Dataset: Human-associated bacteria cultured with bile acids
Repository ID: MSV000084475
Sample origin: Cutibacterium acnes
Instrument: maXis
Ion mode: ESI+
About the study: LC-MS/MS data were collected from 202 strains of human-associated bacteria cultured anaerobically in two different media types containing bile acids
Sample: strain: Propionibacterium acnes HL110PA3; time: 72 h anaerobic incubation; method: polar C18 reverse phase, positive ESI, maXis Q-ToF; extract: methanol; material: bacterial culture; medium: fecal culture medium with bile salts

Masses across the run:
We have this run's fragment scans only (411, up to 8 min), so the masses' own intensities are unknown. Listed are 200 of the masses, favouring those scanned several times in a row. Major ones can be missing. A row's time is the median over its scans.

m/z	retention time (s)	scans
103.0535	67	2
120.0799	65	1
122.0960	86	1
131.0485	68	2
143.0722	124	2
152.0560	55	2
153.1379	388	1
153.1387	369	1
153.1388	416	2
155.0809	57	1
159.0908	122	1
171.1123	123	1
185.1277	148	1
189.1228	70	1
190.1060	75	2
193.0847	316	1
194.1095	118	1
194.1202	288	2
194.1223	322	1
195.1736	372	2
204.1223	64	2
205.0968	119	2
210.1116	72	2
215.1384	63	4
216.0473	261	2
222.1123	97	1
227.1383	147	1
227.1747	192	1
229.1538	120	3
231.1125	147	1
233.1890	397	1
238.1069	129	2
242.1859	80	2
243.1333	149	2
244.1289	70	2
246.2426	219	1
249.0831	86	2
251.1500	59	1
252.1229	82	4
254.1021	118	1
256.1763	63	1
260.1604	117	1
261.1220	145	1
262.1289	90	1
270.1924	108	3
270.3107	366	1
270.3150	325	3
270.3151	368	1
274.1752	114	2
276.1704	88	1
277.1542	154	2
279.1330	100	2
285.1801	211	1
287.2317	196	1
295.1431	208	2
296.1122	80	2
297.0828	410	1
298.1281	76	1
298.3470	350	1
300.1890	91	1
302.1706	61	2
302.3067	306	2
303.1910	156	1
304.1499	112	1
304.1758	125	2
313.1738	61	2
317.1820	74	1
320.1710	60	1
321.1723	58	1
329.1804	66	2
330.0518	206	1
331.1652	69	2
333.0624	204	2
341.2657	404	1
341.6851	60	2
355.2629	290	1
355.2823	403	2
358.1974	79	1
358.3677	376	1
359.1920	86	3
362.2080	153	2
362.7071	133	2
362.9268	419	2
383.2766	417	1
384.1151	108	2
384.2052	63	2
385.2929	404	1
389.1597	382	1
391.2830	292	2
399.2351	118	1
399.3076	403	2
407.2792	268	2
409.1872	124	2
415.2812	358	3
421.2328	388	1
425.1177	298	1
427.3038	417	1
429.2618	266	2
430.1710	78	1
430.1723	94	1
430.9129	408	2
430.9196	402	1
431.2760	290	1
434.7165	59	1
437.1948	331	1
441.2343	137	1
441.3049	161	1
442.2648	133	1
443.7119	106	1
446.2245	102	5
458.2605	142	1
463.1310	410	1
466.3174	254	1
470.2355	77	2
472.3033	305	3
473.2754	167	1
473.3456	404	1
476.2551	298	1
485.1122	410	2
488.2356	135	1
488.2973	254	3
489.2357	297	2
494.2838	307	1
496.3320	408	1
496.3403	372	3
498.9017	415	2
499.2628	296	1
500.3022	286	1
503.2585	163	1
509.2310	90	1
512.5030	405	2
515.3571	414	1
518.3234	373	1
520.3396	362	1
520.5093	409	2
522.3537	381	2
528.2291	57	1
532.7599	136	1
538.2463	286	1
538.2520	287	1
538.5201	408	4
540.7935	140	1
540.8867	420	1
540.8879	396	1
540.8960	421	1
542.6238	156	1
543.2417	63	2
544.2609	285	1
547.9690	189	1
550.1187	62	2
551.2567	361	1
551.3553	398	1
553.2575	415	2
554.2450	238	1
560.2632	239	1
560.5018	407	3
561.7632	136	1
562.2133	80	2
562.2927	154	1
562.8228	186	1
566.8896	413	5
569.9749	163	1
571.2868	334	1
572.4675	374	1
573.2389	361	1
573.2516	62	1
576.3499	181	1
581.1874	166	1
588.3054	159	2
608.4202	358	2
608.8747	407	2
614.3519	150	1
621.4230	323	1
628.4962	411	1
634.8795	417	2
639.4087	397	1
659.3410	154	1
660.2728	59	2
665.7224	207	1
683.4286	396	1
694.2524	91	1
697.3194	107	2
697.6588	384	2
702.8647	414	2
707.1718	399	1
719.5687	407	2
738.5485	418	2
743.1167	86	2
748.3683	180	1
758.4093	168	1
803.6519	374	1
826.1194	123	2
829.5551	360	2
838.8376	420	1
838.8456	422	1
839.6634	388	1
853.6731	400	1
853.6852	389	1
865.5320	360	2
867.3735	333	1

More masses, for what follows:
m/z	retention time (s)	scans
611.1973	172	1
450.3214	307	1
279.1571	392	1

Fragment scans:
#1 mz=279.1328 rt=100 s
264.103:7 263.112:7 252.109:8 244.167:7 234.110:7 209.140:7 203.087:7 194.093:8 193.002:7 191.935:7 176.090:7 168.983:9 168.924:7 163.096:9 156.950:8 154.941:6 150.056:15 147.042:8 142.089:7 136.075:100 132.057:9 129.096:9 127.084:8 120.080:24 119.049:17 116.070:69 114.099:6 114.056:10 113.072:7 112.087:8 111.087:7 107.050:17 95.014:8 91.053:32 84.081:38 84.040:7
Tentatively tyrosyl-proline, NC(Cc1ccc(O)cc1)C(=O)N1CCCC1C(=O)O or a related isomer (C14H18N2O4, [M+H]+). Likely class: Carboxylic acids and derivatives.
Possible structures for C14H18N2O4 [M+H]+ (probability):
- tyrosyl-proline, NC(Cc1ccc(O)cc1)C(=O)N1CCCC1C(=O)O (0.15)
- none of these (0.85)
Fragment ions:
- m/z 234.110 C13H16NO3+
- m/z 176.090 C7H14NO4+
- m/z 163.096 C7H15O4+
- m/z 147.042 C9H7O2+
- m/z 136.075 C8H10NO+
- m/z 120.080 C8H10N+
- m/z 119.049 C8H7O+
- m/z 116.070 C5H10NO2+
- m/z 114.056 C5H8NO2+
- m/z 107.050 C7H7O+
- m/z 91.053 C7H7+
- m/z 84.081 C5H10N+

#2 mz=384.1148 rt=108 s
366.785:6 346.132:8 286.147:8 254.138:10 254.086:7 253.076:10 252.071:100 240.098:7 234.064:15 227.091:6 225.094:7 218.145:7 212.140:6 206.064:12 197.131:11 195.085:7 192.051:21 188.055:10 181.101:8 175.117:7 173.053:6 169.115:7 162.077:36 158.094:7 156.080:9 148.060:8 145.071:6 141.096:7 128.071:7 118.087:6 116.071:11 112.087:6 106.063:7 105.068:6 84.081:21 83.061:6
Likely S-N6-succinyladenosine, O=C(O)CC(Nc1ncnc2c1ncn2C1OC(CO)C(O)C1O)C(=O)O (C14H17N5O8, [M+H]+).
Possible structures for C14H17N5O8 [M+H]+ (probability):
- S-N6-succinyladenosine, O=C(O)CC(Nc1ncnc2c1ncn2C1OC(CO)C(O)C1O)C(=O)O (0.79)
- none of these (0.21)
Fragment ions:
- m/z 240.098 C10H14N3O4+
- m/z 206.064 C7H12NO6+
- m/z 192.051 C7H6N5O2+
- m/z 162.077 C7H8N5+
- m/z 158.094 C11H12N+
- m/z 156.080 C11H10N+
- m/z 145.071 C4H9N4O2+
- m/z 128.071 C6H10NO2+
- m/z 118.087 C5H12NO2+
- m/z 116.071 C5H10NO2+
- m/z 112.087 C5H10N3+
- m/z 105.068 C8H9+
- m/z 84.081 C5H10N+

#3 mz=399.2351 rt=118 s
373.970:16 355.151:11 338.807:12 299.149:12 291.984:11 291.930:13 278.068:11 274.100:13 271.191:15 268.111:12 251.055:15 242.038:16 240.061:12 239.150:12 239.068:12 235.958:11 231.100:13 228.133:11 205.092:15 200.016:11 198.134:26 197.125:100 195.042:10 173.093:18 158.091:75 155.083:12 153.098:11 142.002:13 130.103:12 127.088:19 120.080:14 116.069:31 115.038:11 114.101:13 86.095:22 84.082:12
Tentatively Pyroglutamylisoleucylarginine, CCC(C)C(NC(=O)C1CCC(=O)N1)C(=O)NC(CCCN=C(N)N)C(=O)O or a related isomer (C17H30N6O5, [M+H]+). This scan alone may not settle the call.
Possible structures for C17H30N6O5 [M+H]+ (probability):
- Pyroglutamylisoleucylarginine, CCC(C)C(NC(=O)C1CCC(=O)N1)C(=O)NC(CCCN=C(N)N)C(=O)O (0.13)
- CC(C)CC(NC(=O)C1CCC(=O)N1)C(=O)NC(CCCN=C(N)N)C(=O)O (0.08)
- none of these (0.79)
Fragment ions:
- m/z 299.149 C16H19N4O2+
- m/z 240.061 C9H10N3O5+
- m/z 228.133 C10H18N3O3+
- m/z 205.092 C6H13N4O4+
- m/z 198.134 C8H16N5O+
- m/z 158.091 C6H12N3O2+
- m/z 120.080 C8H10N+
- m/z 115.038 C5H7O3+
- m/z 114.101 C5H12N3+
- m/z 86.095 C5H12N+

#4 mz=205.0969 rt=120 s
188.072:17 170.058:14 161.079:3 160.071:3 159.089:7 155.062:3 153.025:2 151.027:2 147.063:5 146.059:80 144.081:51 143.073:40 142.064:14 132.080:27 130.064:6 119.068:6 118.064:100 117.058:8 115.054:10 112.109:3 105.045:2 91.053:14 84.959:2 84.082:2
Putatively Tryptophan (C11H12N2O2, [M+H]+): NC(Cc1c[nH]c2ccccc12)C(=O)O No standard was run, so an isomer is possible. Class: Organoheterocyclic compounds / Indoles and derivatives.
Fragment ions:
- m/z 170.058 C11H8NO+
- m/z 146.059 C9H8NO+
- m/z 144.081 C10H10N+
- m/z 142.064 C10H8N+
- m/z 132.080 C9H10N+ (*Cc1c[nH]c2ccccc12)
- m/z 130.064 C9H8N+ indolylmethyl (quinolinium)
- m/z 118.064 C8H8N+ (*c1c[nH]c2ccccc12)
- m/z 115.054 C9H7+
- m/z 91.053 C7H7+

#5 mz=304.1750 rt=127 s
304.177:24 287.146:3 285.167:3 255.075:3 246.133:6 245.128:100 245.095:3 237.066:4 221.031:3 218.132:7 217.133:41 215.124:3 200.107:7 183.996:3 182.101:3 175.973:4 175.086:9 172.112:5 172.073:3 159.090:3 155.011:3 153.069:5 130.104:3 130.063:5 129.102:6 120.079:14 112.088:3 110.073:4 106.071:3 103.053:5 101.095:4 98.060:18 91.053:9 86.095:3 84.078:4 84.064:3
Likely N=C(N)NCCCC1NC(=O)C(Cc2ccccc2)NC1=O or a close isomer (C15H21N5O2, [M+H]+). Likely class: Carboxylic acids and derivatives.
Fragment ions:
- m/z 304.177 precursor
- m/z 245.128 C14H17N2O2+
- m/z 217.133 C13H17N2O+
- m/z 200.107 C13H14NO+
- m/z 175.086 C10H11N2O+
- m/z 172.112 C12H14N+
- m/z 153.069 C12H9+
- m/z 129.102 C6H13N2O+
- m/z 120.079 C8H10N+
- m/z 103.053 C8H7+
- m/z 98.060 C5H8NO+
- m/z 91.053 C7H7+

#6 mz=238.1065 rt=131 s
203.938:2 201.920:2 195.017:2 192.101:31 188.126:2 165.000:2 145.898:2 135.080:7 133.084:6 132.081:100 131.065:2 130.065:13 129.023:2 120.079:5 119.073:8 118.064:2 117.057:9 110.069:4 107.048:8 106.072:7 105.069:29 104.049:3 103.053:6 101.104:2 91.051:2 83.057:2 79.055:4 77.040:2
Tentatively 2-[(2-methoxyacetyl)amino]-3-phenylpropanoic acid, COCC(=O)NC(Cc1ccccc1)C(=O)O or a related isomer (C12H15NO4, [M+H]+). Likely class: Carboxylic acids and derivatives.
Possible structures for C12H15NO4 [M+H]+ (probability):
- 2-[(2-methoxyacetyl)amino]-3-phenylpropanoic acid, COCC(=O)NC(Cc1ccccc1)C(=O)O (0.34)
- N-lactoyl-phenylalanine, CC(O)C(=O)NC(Cc1ccccc1)C(=O)O (0.05)
- none of these (0.61)
Fragment ions:
- m/z 192.101 C11H14NO2+
- m/z 135.080 C9H11O+
- m/z 132.081 C9H10N+
- m/z 130.065 C9H8N+
- m/z 120.079 C8H10N+
- m/z 107.048 C7H7O+
- m/z 105.069 C8H9+
- m/z 103.053 C8H7+

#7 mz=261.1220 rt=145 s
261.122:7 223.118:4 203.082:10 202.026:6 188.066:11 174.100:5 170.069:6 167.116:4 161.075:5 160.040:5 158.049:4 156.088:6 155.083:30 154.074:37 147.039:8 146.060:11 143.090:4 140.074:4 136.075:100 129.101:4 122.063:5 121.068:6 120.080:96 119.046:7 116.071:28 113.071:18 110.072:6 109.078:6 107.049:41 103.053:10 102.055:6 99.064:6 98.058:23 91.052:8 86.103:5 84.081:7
Likely cyclo(tyrosyl-prolyl), O=C1NC(Cc2ccc(O)cc2)C(=O)N2CCCC12 or a close isomer (C14H16N2O3, [M+H]+). Likely class: Carboxylic acids and derivatives.
Fragment ions:
- m/z 261.122 precursor
- m/z 203.082 C11H11N2O2+
- m/z 146.060 C9H8NO+
- m/z 136.075 C8H10NO+
- m/z 129.101 C6H13N2O+
- m/z 120.080 C8H10N+
- m/z 119.046 C3H7N2O3+
- m/z 116.071 C5H10NO2+
- m/z 113.071 C5H9N2O+
- m/z 107.049 C7H7O+
- m/z 103.053 C8H7+
- m/z 102.055 C4H8NO2+
- m/z 98.058 C5H8NO+
- m/z 91.052 C7H7+
- m/z 84.081 C5H10N+

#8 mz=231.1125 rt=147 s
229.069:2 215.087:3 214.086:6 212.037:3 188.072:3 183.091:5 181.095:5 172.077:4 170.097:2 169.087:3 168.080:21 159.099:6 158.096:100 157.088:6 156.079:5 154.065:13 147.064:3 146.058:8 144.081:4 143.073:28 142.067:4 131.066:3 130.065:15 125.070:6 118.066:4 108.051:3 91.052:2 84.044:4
C13H14N2O2, [M+H]+: Tetrahydroharman-3-carboxylic acid or an isomer (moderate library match). CC1NC(C(=O)O)Cc2c1[nH]c1ccccc21.
Fragment ions:
- m/z 214.086 C13H12NO2+
- m/z 168.080 C12H10N+
- m/z 158.096 C11H12N+
- m/z 156.079 C11H10N+
- m/z 154.065 C11H8N+
- m/z 146.058 C9H8NO+
- m/z 144.081 C10H10N+
- m/z 130.065 C9H8N+

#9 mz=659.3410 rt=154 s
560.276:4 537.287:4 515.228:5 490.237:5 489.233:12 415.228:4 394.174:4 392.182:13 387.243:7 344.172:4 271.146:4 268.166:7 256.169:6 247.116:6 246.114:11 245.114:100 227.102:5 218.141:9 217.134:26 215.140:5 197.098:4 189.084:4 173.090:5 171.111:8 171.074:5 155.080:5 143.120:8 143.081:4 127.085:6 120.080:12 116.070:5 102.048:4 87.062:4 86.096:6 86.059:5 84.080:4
Likely CC(NC(=O)C(N)C(C)C)C(=O)N1CCCC1C(=O)NC(Cc1ccccc1)C(=O)N1CCCC1C(=O)NC(CCC(=O)O)C(=O)O or a close isomer (C32H46N6O9, [M+H]+). Likely class: Carboxylic acids and derivatives.
Fragment ions:
- m/z 537.287 C26H41N4O8+
- m/z 394.174 C22H24N3O4+
- m/z 256.169 C17H22NO+
- m/z 217.134 C13H17N2O+
- m/z 143.081 C6H11N2O2+
- m/z 120.080 C8H10N+
- m/z 116.070 C5H10NO2+
- m/z 86.096 C5H12N+
- m/z 86.059 C4H8NO+

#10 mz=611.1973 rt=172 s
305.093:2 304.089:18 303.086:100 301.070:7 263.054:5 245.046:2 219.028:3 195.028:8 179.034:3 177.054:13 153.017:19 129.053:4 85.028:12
Hesperidin, C28H34O15, [M+H]+, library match (level 2). SMILES O1C(C)C(O)C(O)C(O)C1OCC1OC(Oc2cc(O)c3c(c2)OC(c2ccc(OC)c(O)c2)CC3=O)C(O)C(O)C1O Ambiguous: Neohesperidin (COc1ccc(C2CC(=O)c3c(O)cc(OC4OC(CO)C(O)C(O)C4OC4OC(C)C(O)C(O)C4O)cc3O2)cc1O) fits too.
Fragment ions:
- m/z 303.086 C16H15O6+
- m/z 301.070 C16H13O6+
- m/z 263.054 C13H11O6+
- m/z 219.028 C11H7O5+
- m/z 195.028 C9H7O5+
- m/z 179.034 C9H7O4+
- m/z 177.054 C10H9O3+
- m/z 153.017 C7H5O4+
- m/z 129.053 C6H9O3+
- m/z 85.028 C4H5O2+

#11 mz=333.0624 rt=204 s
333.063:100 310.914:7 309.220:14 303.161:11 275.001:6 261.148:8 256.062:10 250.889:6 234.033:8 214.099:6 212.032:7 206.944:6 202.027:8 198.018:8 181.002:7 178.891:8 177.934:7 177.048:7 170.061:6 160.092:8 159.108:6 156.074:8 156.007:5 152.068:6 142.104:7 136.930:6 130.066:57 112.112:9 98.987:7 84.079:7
Likely Sulfadimethoxine, COc1cc(NS(=O)(=O)c2ccc(N)cc2)nc(OC)n1 or a close isomer (C12H14N4O4S, [M+Na]+). This ion alone may not settle the call.
Fragment ions:
- m/z 333.063 precursor
- m/z 256.062 C11H14NO4S+
- m/z 234.033 C10H8N3O2S+
- m/z 177.048 C9H9N2S+
- m/z 152.068 C6H11NNaO2+
- m/z 130.066 C9H8N+
- m/z 98.987 C2H4NaOS+
- m/z 84.079 C5H10N+

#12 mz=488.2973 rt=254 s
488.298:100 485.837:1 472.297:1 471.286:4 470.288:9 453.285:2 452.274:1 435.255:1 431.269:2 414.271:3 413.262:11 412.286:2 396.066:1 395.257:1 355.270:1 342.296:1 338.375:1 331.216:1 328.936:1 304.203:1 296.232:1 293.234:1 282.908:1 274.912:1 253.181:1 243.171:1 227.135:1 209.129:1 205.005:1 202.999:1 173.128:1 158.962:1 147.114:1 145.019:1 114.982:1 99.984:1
Tentatively glycocholic acid, CC(CCC(=O)NCC(=O)O)C1CCC2C3C(O)CC4CC(O)CCC4(C)C3CC(O)C12C or a related isomer (C26H43NO6, [M+Na]+). Likely class: Steroids and steroid derivatives.
Fragment ions:
- m/z 488.298 precursor
- m/z 470.288 C26H41NNaO5+
- m/z 413.262 C24H38NaO4+
- m/z 395.257 C26H35O3+
- m/z 342.296 C20H40NO3+
- m/z 296.232 C19H31NNa+

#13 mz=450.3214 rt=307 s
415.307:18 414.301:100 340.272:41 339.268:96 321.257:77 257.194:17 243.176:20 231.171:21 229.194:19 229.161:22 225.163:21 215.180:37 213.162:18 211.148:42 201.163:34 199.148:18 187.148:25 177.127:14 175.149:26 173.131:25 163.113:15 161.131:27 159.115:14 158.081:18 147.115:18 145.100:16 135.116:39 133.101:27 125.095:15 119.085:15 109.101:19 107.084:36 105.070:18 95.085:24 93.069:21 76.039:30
[M+H]+ of C26H43NO5. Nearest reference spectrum glycodeoxycholic acid, CC(CCC(=O)NCC(=O)O)C1CCC2C3CCC4CC(O)CCC4(C)C3CC(O)C12C; the fit is partial, so an isomer is as likely. Ambiguous: Glycoursodeoxycholic acid (CC(CCC(=O)NCC(=O)O)C1CCC2C3C(O)CC4CC(O)CCC4(C)C3CCC12C) fits too. Belongs to Lipids and lipid-like molecules > Steroids and steroid derivatives.
Fragment ions:
- m/z 414.301 C26H40NO3+
- m/z 339.268 C24H35O+
- m/z 321.257 C24H33+
- m/z 231.171 C16H23O+
- m/z 229.194 C17H25+
- m/z 225.163 C17H21+
- m/z 215.180 C16H23+
- m/z 213.162 C16H21+
- m/z 211.148 C16H19+
- m/z 201.163 C15H21+
- m/z 199.148 C15H19+
- m/z 187.148 C14H19+
- m/z 177.127 C12H17O+
- m/z 173.131 C13H17+
- m/z 161.131 C12H17+
- m/z 159.115 C12H15+
- m/z 158.081 C7H12NO3+
- m/z 145.100 C11H13+
- m/z 135.116 C10H15+
- m/z 133.101 C10H13+
- m/z 119.085 C9H11+
- m/z 109.101 C8H13+
- m/z 107.084 C8H11+

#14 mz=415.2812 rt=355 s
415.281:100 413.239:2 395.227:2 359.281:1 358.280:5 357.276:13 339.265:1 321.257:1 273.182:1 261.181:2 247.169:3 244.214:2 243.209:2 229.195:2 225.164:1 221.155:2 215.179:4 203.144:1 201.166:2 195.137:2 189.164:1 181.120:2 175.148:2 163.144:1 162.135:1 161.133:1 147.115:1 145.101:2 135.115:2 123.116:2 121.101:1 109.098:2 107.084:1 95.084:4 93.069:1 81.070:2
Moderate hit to ChenoDeoxyCholic acid, C1CC2(C)C(C(C)CCC(=O)O)CCC2C2C(O)CC3CC(O)CCC3(C)C12; C24H40O4 as [M+Na]+. The formula is firmer than the structure. Could also be Deoxycholic acid (CC(CCC(=O)O)C1CCC2C3CCC4CC(O)CCC4(C)C3CC(O)C12C).
Fragment ions:
- m/z 415.281 precursor
- m/z 321.257 C24H33+
- m/z 261.181 C15H26NaO2+
- m/z 247.169 C16H23O2+
- m/z 229.195 C17H25+
- m/z 215.179 C16H23+
- m/z 195.137 C12H19O2+
- m/z 189.164 C14H21+
- m/z 175.148 C13H19+
- m/z 161.133 C12H17+
- m/z 145.101 C11H13+
- m/z 123.116 C9H15+
- m/z 121.101 C9H13+
- m/z 107.084 C8H11+
- m/z 95.084 C7H11+

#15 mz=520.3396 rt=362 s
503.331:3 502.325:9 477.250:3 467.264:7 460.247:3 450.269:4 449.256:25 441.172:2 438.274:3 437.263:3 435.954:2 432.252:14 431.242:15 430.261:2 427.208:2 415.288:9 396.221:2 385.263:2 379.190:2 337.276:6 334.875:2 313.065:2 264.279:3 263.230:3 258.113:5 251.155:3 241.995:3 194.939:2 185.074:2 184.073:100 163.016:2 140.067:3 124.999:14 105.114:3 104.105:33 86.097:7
lysophosphatidylcholine; LPC 18:2; C26H50NO7P; [M+H]+. Double-bond position and branching are not determined.
Fragment ions:
- m/z 502.325 C26H49NO6P+
- m/z 432.252 C21H39NO6P+
- m/z 258.113 C15H16NO3+
- m/z 184.073 C5H15NO4P+
- m/z 124.999 C2H6O4P+
- m/z 104.105 C5H14NO+
- m/z 86.097 C5H12N+

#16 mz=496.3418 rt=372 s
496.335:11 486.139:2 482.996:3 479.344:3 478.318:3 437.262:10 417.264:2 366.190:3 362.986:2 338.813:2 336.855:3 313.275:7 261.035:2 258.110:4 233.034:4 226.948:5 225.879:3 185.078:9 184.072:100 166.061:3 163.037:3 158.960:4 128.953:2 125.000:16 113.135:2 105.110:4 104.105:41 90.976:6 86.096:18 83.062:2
[M+H]+ of C24H50NO7P. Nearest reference: LPC 16:0; the fit is partial. The spectrum gives chain length, not branching or attachment site. (lysophosphatidylcholine).
Fragment ions:
- m/z 496.335 precursor
- m/z 184.072 C5H15NO4P+
- m/z 166.061 C5H13NO3P+
- m/z 125.000 C2H6O4P+
- m/z 104.105 C5H14NO+
- m/z 86.096 C5H12N+

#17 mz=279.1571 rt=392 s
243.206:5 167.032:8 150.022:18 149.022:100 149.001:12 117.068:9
Tentatively Dibutyl phthalate, CCCCOC(=O)c1ccccc1C(=O)OCCCC or a related isomer (C16H22O4, [M+H]+). Likely class: Benzene and substituted derivatives.
Fragment ions:
- m/z 167.032 C8H7O4+
- m/z 149.022 C8H5O3+
- m/z 117.068 C9H9+

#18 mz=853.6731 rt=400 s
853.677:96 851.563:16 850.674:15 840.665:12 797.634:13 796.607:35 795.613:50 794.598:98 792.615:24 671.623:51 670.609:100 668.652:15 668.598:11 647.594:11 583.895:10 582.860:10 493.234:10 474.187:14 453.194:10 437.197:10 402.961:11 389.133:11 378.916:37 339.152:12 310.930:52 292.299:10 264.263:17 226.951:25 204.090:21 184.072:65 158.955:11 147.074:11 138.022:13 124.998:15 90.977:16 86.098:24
Likely the lipid SM 42:1;O3 (C47H95N2O7P, [M+Na]+). This scan alone may not settle the call.
Fragment ions:
- m/z 853.677 precursor
- m/z 795.613 C45H89NaO7P+
- m/z 794.598 C44H86NNaO7P+
- m/z 792.615 C45H88NNaO6P+
- m/z 668.652 C42H86NO4+
- m/z 292.299 C20H38N+
- m/z 264.263 C16H35NNa+
- m/z 147.074 C5H11N2O3+

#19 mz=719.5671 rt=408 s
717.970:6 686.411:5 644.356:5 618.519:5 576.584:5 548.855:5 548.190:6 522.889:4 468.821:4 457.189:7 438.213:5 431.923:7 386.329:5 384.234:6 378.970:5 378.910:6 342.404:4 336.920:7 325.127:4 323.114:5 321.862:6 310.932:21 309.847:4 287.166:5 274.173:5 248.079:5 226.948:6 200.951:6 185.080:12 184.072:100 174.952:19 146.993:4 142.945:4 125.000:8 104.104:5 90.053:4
Likely the lipid SM 34:1;O3 (C39H79N2O7P, [M+H]+).
Fragment ions:
- m/z 618.519 C35H73NO5P+
- m/z 185.080 C9H13O4+
- m/z 184.072 C5H15NO4P+
- m/z 125.000 C2H6O4P+

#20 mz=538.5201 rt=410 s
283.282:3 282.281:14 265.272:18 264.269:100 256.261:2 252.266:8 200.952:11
Cer 18:1;O2/16:0, C34H67NO3, [M+H]+ (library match). Double-bond positions are not determined. (ceramide).
Fragment ions:
- m/z 264.269 C18H34N+
- m/z 256.261 C16H34NO+
- m/z 252.266 C17H34N+

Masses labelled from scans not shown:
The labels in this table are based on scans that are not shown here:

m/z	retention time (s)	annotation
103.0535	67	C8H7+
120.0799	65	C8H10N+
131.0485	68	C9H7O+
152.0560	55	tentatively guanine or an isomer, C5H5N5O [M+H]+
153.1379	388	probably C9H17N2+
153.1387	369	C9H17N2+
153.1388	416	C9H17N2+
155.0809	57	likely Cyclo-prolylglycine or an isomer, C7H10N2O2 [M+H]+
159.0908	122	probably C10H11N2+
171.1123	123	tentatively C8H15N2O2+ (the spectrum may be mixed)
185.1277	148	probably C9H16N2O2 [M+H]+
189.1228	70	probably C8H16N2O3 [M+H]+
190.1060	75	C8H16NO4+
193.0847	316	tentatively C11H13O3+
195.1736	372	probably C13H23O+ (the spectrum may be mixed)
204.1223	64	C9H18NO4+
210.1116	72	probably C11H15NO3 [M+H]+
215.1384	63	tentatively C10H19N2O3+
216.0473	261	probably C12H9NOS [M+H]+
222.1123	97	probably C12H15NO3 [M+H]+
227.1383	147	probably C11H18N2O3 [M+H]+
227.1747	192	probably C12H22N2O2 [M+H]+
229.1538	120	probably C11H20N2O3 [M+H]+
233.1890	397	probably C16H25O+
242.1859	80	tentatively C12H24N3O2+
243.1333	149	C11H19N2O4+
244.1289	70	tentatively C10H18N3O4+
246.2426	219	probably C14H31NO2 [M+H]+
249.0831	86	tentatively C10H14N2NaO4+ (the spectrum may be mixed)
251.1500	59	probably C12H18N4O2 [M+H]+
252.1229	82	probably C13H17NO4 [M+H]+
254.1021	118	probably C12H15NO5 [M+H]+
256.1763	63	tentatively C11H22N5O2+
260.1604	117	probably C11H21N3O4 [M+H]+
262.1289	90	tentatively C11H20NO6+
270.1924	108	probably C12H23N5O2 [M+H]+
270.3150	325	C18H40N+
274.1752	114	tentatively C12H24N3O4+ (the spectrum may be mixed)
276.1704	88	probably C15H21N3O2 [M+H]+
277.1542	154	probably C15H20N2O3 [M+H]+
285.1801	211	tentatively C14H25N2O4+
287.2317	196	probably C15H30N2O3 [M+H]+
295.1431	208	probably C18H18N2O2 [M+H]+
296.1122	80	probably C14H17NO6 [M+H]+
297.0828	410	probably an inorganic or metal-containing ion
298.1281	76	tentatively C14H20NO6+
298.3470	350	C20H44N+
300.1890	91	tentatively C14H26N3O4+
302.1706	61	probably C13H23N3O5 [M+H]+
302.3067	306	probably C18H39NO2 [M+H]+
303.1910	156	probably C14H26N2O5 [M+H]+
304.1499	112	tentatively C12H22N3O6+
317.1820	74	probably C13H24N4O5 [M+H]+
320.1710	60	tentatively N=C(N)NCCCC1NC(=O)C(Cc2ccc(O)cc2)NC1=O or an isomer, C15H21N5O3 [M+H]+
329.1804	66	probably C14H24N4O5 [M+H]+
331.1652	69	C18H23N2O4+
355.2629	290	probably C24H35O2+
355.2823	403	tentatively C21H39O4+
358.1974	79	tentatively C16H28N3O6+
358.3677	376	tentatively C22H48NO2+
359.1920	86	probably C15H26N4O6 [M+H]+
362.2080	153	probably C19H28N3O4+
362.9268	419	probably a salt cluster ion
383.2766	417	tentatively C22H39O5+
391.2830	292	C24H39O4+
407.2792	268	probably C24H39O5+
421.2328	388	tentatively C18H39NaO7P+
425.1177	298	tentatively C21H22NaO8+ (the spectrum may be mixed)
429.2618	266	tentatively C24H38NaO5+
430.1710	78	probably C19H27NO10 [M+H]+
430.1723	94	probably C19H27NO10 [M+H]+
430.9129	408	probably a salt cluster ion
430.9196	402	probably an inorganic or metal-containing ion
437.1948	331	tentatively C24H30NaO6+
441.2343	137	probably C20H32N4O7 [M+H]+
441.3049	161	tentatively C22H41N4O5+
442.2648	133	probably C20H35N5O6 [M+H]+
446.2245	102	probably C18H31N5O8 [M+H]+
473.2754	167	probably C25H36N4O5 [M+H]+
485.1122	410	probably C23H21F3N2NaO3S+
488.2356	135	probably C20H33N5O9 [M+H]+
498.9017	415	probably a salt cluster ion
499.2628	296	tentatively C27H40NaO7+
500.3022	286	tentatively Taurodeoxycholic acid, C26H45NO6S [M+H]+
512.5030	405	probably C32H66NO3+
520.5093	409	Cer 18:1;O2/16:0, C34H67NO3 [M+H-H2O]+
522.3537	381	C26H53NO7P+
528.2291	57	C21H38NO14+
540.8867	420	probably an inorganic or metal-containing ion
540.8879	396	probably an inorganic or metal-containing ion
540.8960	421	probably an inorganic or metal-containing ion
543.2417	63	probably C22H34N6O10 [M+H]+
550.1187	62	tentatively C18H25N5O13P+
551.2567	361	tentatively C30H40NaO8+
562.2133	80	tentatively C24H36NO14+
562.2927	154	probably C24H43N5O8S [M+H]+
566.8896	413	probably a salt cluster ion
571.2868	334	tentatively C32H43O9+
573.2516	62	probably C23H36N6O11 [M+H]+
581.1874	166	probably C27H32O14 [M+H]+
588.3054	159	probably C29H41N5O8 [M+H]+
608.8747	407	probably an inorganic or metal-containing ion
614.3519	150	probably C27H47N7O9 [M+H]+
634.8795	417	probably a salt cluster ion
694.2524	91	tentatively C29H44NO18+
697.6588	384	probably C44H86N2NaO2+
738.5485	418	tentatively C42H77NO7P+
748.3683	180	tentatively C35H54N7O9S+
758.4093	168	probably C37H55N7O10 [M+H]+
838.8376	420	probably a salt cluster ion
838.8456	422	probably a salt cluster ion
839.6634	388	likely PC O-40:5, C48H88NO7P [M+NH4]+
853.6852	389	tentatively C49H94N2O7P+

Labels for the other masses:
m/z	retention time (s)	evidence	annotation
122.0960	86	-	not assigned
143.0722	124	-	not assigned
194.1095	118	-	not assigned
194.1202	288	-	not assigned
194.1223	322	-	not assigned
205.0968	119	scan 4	putatively Tryptophan, C11H12N2O2 [M+H]+
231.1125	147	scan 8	tentatively Tetrahydroharman-3-carboxylic acid or an isomer, C13H14N2O2 [M+H]+
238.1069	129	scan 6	tentatively 2-[(2-methoxyacetyl)amino]-3-phenylpropanoic acid or an isomer, C12H15NO4 [M+H]+
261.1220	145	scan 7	likely cyclo(tyrosyl-prolyl) or an isomer, C14H16N2O3 [M+H]+
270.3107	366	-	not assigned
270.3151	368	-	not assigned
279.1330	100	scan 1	tentatively tyrosyl-proline or an isomer, C14H18N2O4 [M+H]+
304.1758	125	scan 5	likely N=C(N)NCCCC1NC(=O)C(Cc2ccccc2)NC1=O or an isomer, C15H21N5O2 [M+H]+
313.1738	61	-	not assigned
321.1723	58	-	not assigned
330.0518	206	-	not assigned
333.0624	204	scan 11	likely Sulfadimethoxine or an isomer, C12H14N4O4S [M+Na]+, often an added standard
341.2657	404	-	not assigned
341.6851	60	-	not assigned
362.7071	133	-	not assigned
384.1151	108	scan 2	likely S-N6-succinyladenosine, C14H17N5O8 [M+H]+
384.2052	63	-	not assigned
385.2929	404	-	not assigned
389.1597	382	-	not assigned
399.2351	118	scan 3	tentatively Pyroglutamylisoleucylarginine or an isomer, C17H30N6O5 [M+H]+
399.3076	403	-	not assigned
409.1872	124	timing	probably [2M+H]+ of the molecule that gives 205.0968 (putatively Tryptophan)
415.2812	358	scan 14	tentatively ChenoDeoxyCholic acid or an isomer, C24H40O4 [M+Na]+
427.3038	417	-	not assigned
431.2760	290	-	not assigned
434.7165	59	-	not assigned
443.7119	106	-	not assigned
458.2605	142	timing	probably [M+NH4]+ of the molecule that gives 441.2343 (C20H32N4O7)
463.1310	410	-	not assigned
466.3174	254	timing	probably [M+H]+ of the molecule that gives 488.2973 (tentatively glycocholic acid or an isomer)
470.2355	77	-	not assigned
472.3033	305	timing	probably [M+Na]+ of the molecule that gives 450.3214 (tentatively glycodeoxycholic acid or an isomer)
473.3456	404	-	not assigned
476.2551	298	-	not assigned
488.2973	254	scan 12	tentatively glycocholic acid or an isomer, C26H43NO6 [M+Na]+
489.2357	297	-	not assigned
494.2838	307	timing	probably [M+2Na-H]+ of the molecule that gives 450.3214 (tentatively glycodeoxycholic acid or an isomer)
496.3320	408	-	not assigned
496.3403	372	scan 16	tentatively LPC 16:0 or an isomer, C24H50NO7P [M+H]+
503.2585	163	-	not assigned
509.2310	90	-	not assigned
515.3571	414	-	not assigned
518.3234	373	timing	probably [M+Na]+ of the molecule that gives 496.3403 (tentatively LPC 16:0 or an isomer)
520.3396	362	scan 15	LPC 18:2, C26H50NO7P [M+H]+
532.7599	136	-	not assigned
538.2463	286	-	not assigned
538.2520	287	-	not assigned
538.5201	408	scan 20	putatively Cer 18:1;O2/16:0, C34H67NO3 [M+H]+
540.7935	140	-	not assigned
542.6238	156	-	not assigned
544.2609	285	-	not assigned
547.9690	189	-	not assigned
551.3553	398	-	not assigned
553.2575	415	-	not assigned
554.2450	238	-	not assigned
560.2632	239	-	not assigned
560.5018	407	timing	probably [M+Na]+ of the molecule that gives 538.5201 (putatively Cer 18:1;O2/16:0)
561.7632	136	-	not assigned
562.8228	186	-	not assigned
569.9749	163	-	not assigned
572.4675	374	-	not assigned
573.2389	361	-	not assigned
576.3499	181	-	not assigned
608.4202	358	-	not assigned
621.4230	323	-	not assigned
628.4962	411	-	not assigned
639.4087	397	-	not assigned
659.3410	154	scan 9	likely CC(NC(=O)C(N)C(C)C)C(=O)N1CCCC1C(=O)NC(Cc1ccccc1)C(=O)N1CCCC1C(=O)NC(CCC(=O)O)C(=O)O or an isomer, C32H46N6O9 [M+H]+
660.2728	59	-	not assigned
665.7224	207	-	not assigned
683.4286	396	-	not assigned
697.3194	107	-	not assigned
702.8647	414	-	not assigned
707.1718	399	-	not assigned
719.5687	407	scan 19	likely SM 34:1;O3, C39H79N2O7P [M+H]+
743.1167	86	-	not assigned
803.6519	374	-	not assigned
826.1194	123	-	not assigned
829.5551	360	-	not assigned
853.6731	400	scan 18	likely SM 42:1;O3, C47H95N2O7P [M+Na]+
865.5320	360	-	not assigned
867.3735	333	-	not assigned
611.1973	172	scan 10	putatively Hesperidin or an isomer, C28H34O15 [M+H]+
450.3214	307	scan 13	tentatively glycodeoxycholic acid or an isomer, C26H43NO5 [M+H]+
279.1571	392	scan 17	tentatively Dibutyl phthalate or an isomer, C16H22O4 [M+H]+, usually a lab contaminant

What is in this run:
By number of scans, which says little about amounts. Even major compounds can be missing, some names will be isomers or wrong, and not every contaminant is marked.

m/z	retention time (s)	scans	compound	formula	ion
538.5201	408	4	putatively Cer 18:1;O2/16:0	C34H67NO3	[M+H]+
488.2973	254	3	tentatively glycocholic acid or an isomer	C26H43NO6	[M+Na]+
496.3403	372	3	tentatively LPC 16:0 or an isomer	C24H50NO7P	[M+H]+
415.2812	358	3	tentatively ChenoDeoxyCholic acid or an isomer	C24H40O4	[M+Na]+
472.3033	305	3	tentatively glycodeoxycholic acid or an isomer	C26H43NO5	probably [M+Na]+
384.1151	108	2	likely S-N6-succinyladenosine	C14H17N5O8	[M+H]+
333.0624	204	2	likely Sulfadimethoxine or an isomer, often an added standard	C12H14N4O4S	[M+Na]+
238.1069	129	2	tentatively 2-[(2-methoxyacetyl)amino]-3-phenylpropanoic acid or an isomer	C12H15NO4	[M+H]+
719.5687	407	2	likely SM 34:1;O3	C39H79N2O7P	[M+H]+
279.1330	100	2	tentatively tyrosyl-proline or an isomer	C14H18N2O4	[M+H]+
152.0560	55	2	tentatively guanine or an isomer	C5H5N5O	[M+H]+
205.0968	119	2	putatively Tryptophan	C11H12N2O2	[M+H]+
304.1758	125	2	likely N=C(N)NCCCC1NC(=O)C(Cc2ccccc2)NC1=O or an isomer	C15H21N5O2	[M+H]+
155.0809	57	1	likely Cyclo-prolylglycine or an isomer	C7H10N2O2	[M+H]+
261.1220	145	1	likely cyclo(tyrosyl-prolyl) or an isomer	C14H16N2O3	[M+H]+
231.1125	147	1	tentatively Tetrahydroharman-3-carboxylic acid or an isomer	C13H14N2O2	[M+H]+
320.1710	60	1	tentatively N=C(N)NCCCC1NC(=O)C(Cc2ccc(O)cc2)NC1=O or an isomer	C15H21N5O3	[M+H]+
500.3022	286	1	tentatively Taurodeoxycholic acid	C26H45NO6S	[M+H]+
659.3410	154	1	likely CC(NC(=O)C(N)C(C)C)C(=O)N1CCCC1C(=O)NC(Cc1ccccc1)C(=O)N1CCCC1C(=O)NC(CCC(=O)O)C(=O)O or an isomer	C32H46N6O9	[M+H]+
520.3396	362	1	LPC 18:2	C26H50NO7P	[M+H]+
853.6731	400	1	likely SM 42:1;O3	C47H95N2O7P	[M+Na]+
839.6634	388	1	likely PC O-40:5	C48H88NO7P	[M+NH4]+
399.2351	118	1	tentatively Pyroglutamylisoleucylarginine or an isomer	C17H30N6O5	[M+H]+
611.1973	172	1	putatively Hesperidin or an isomer	C28H34O15	[M+H]+
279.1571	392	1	tentatively Dibutyl phthalate or an isomer, usually a lab contaminant	C16H22O4	[M+H]+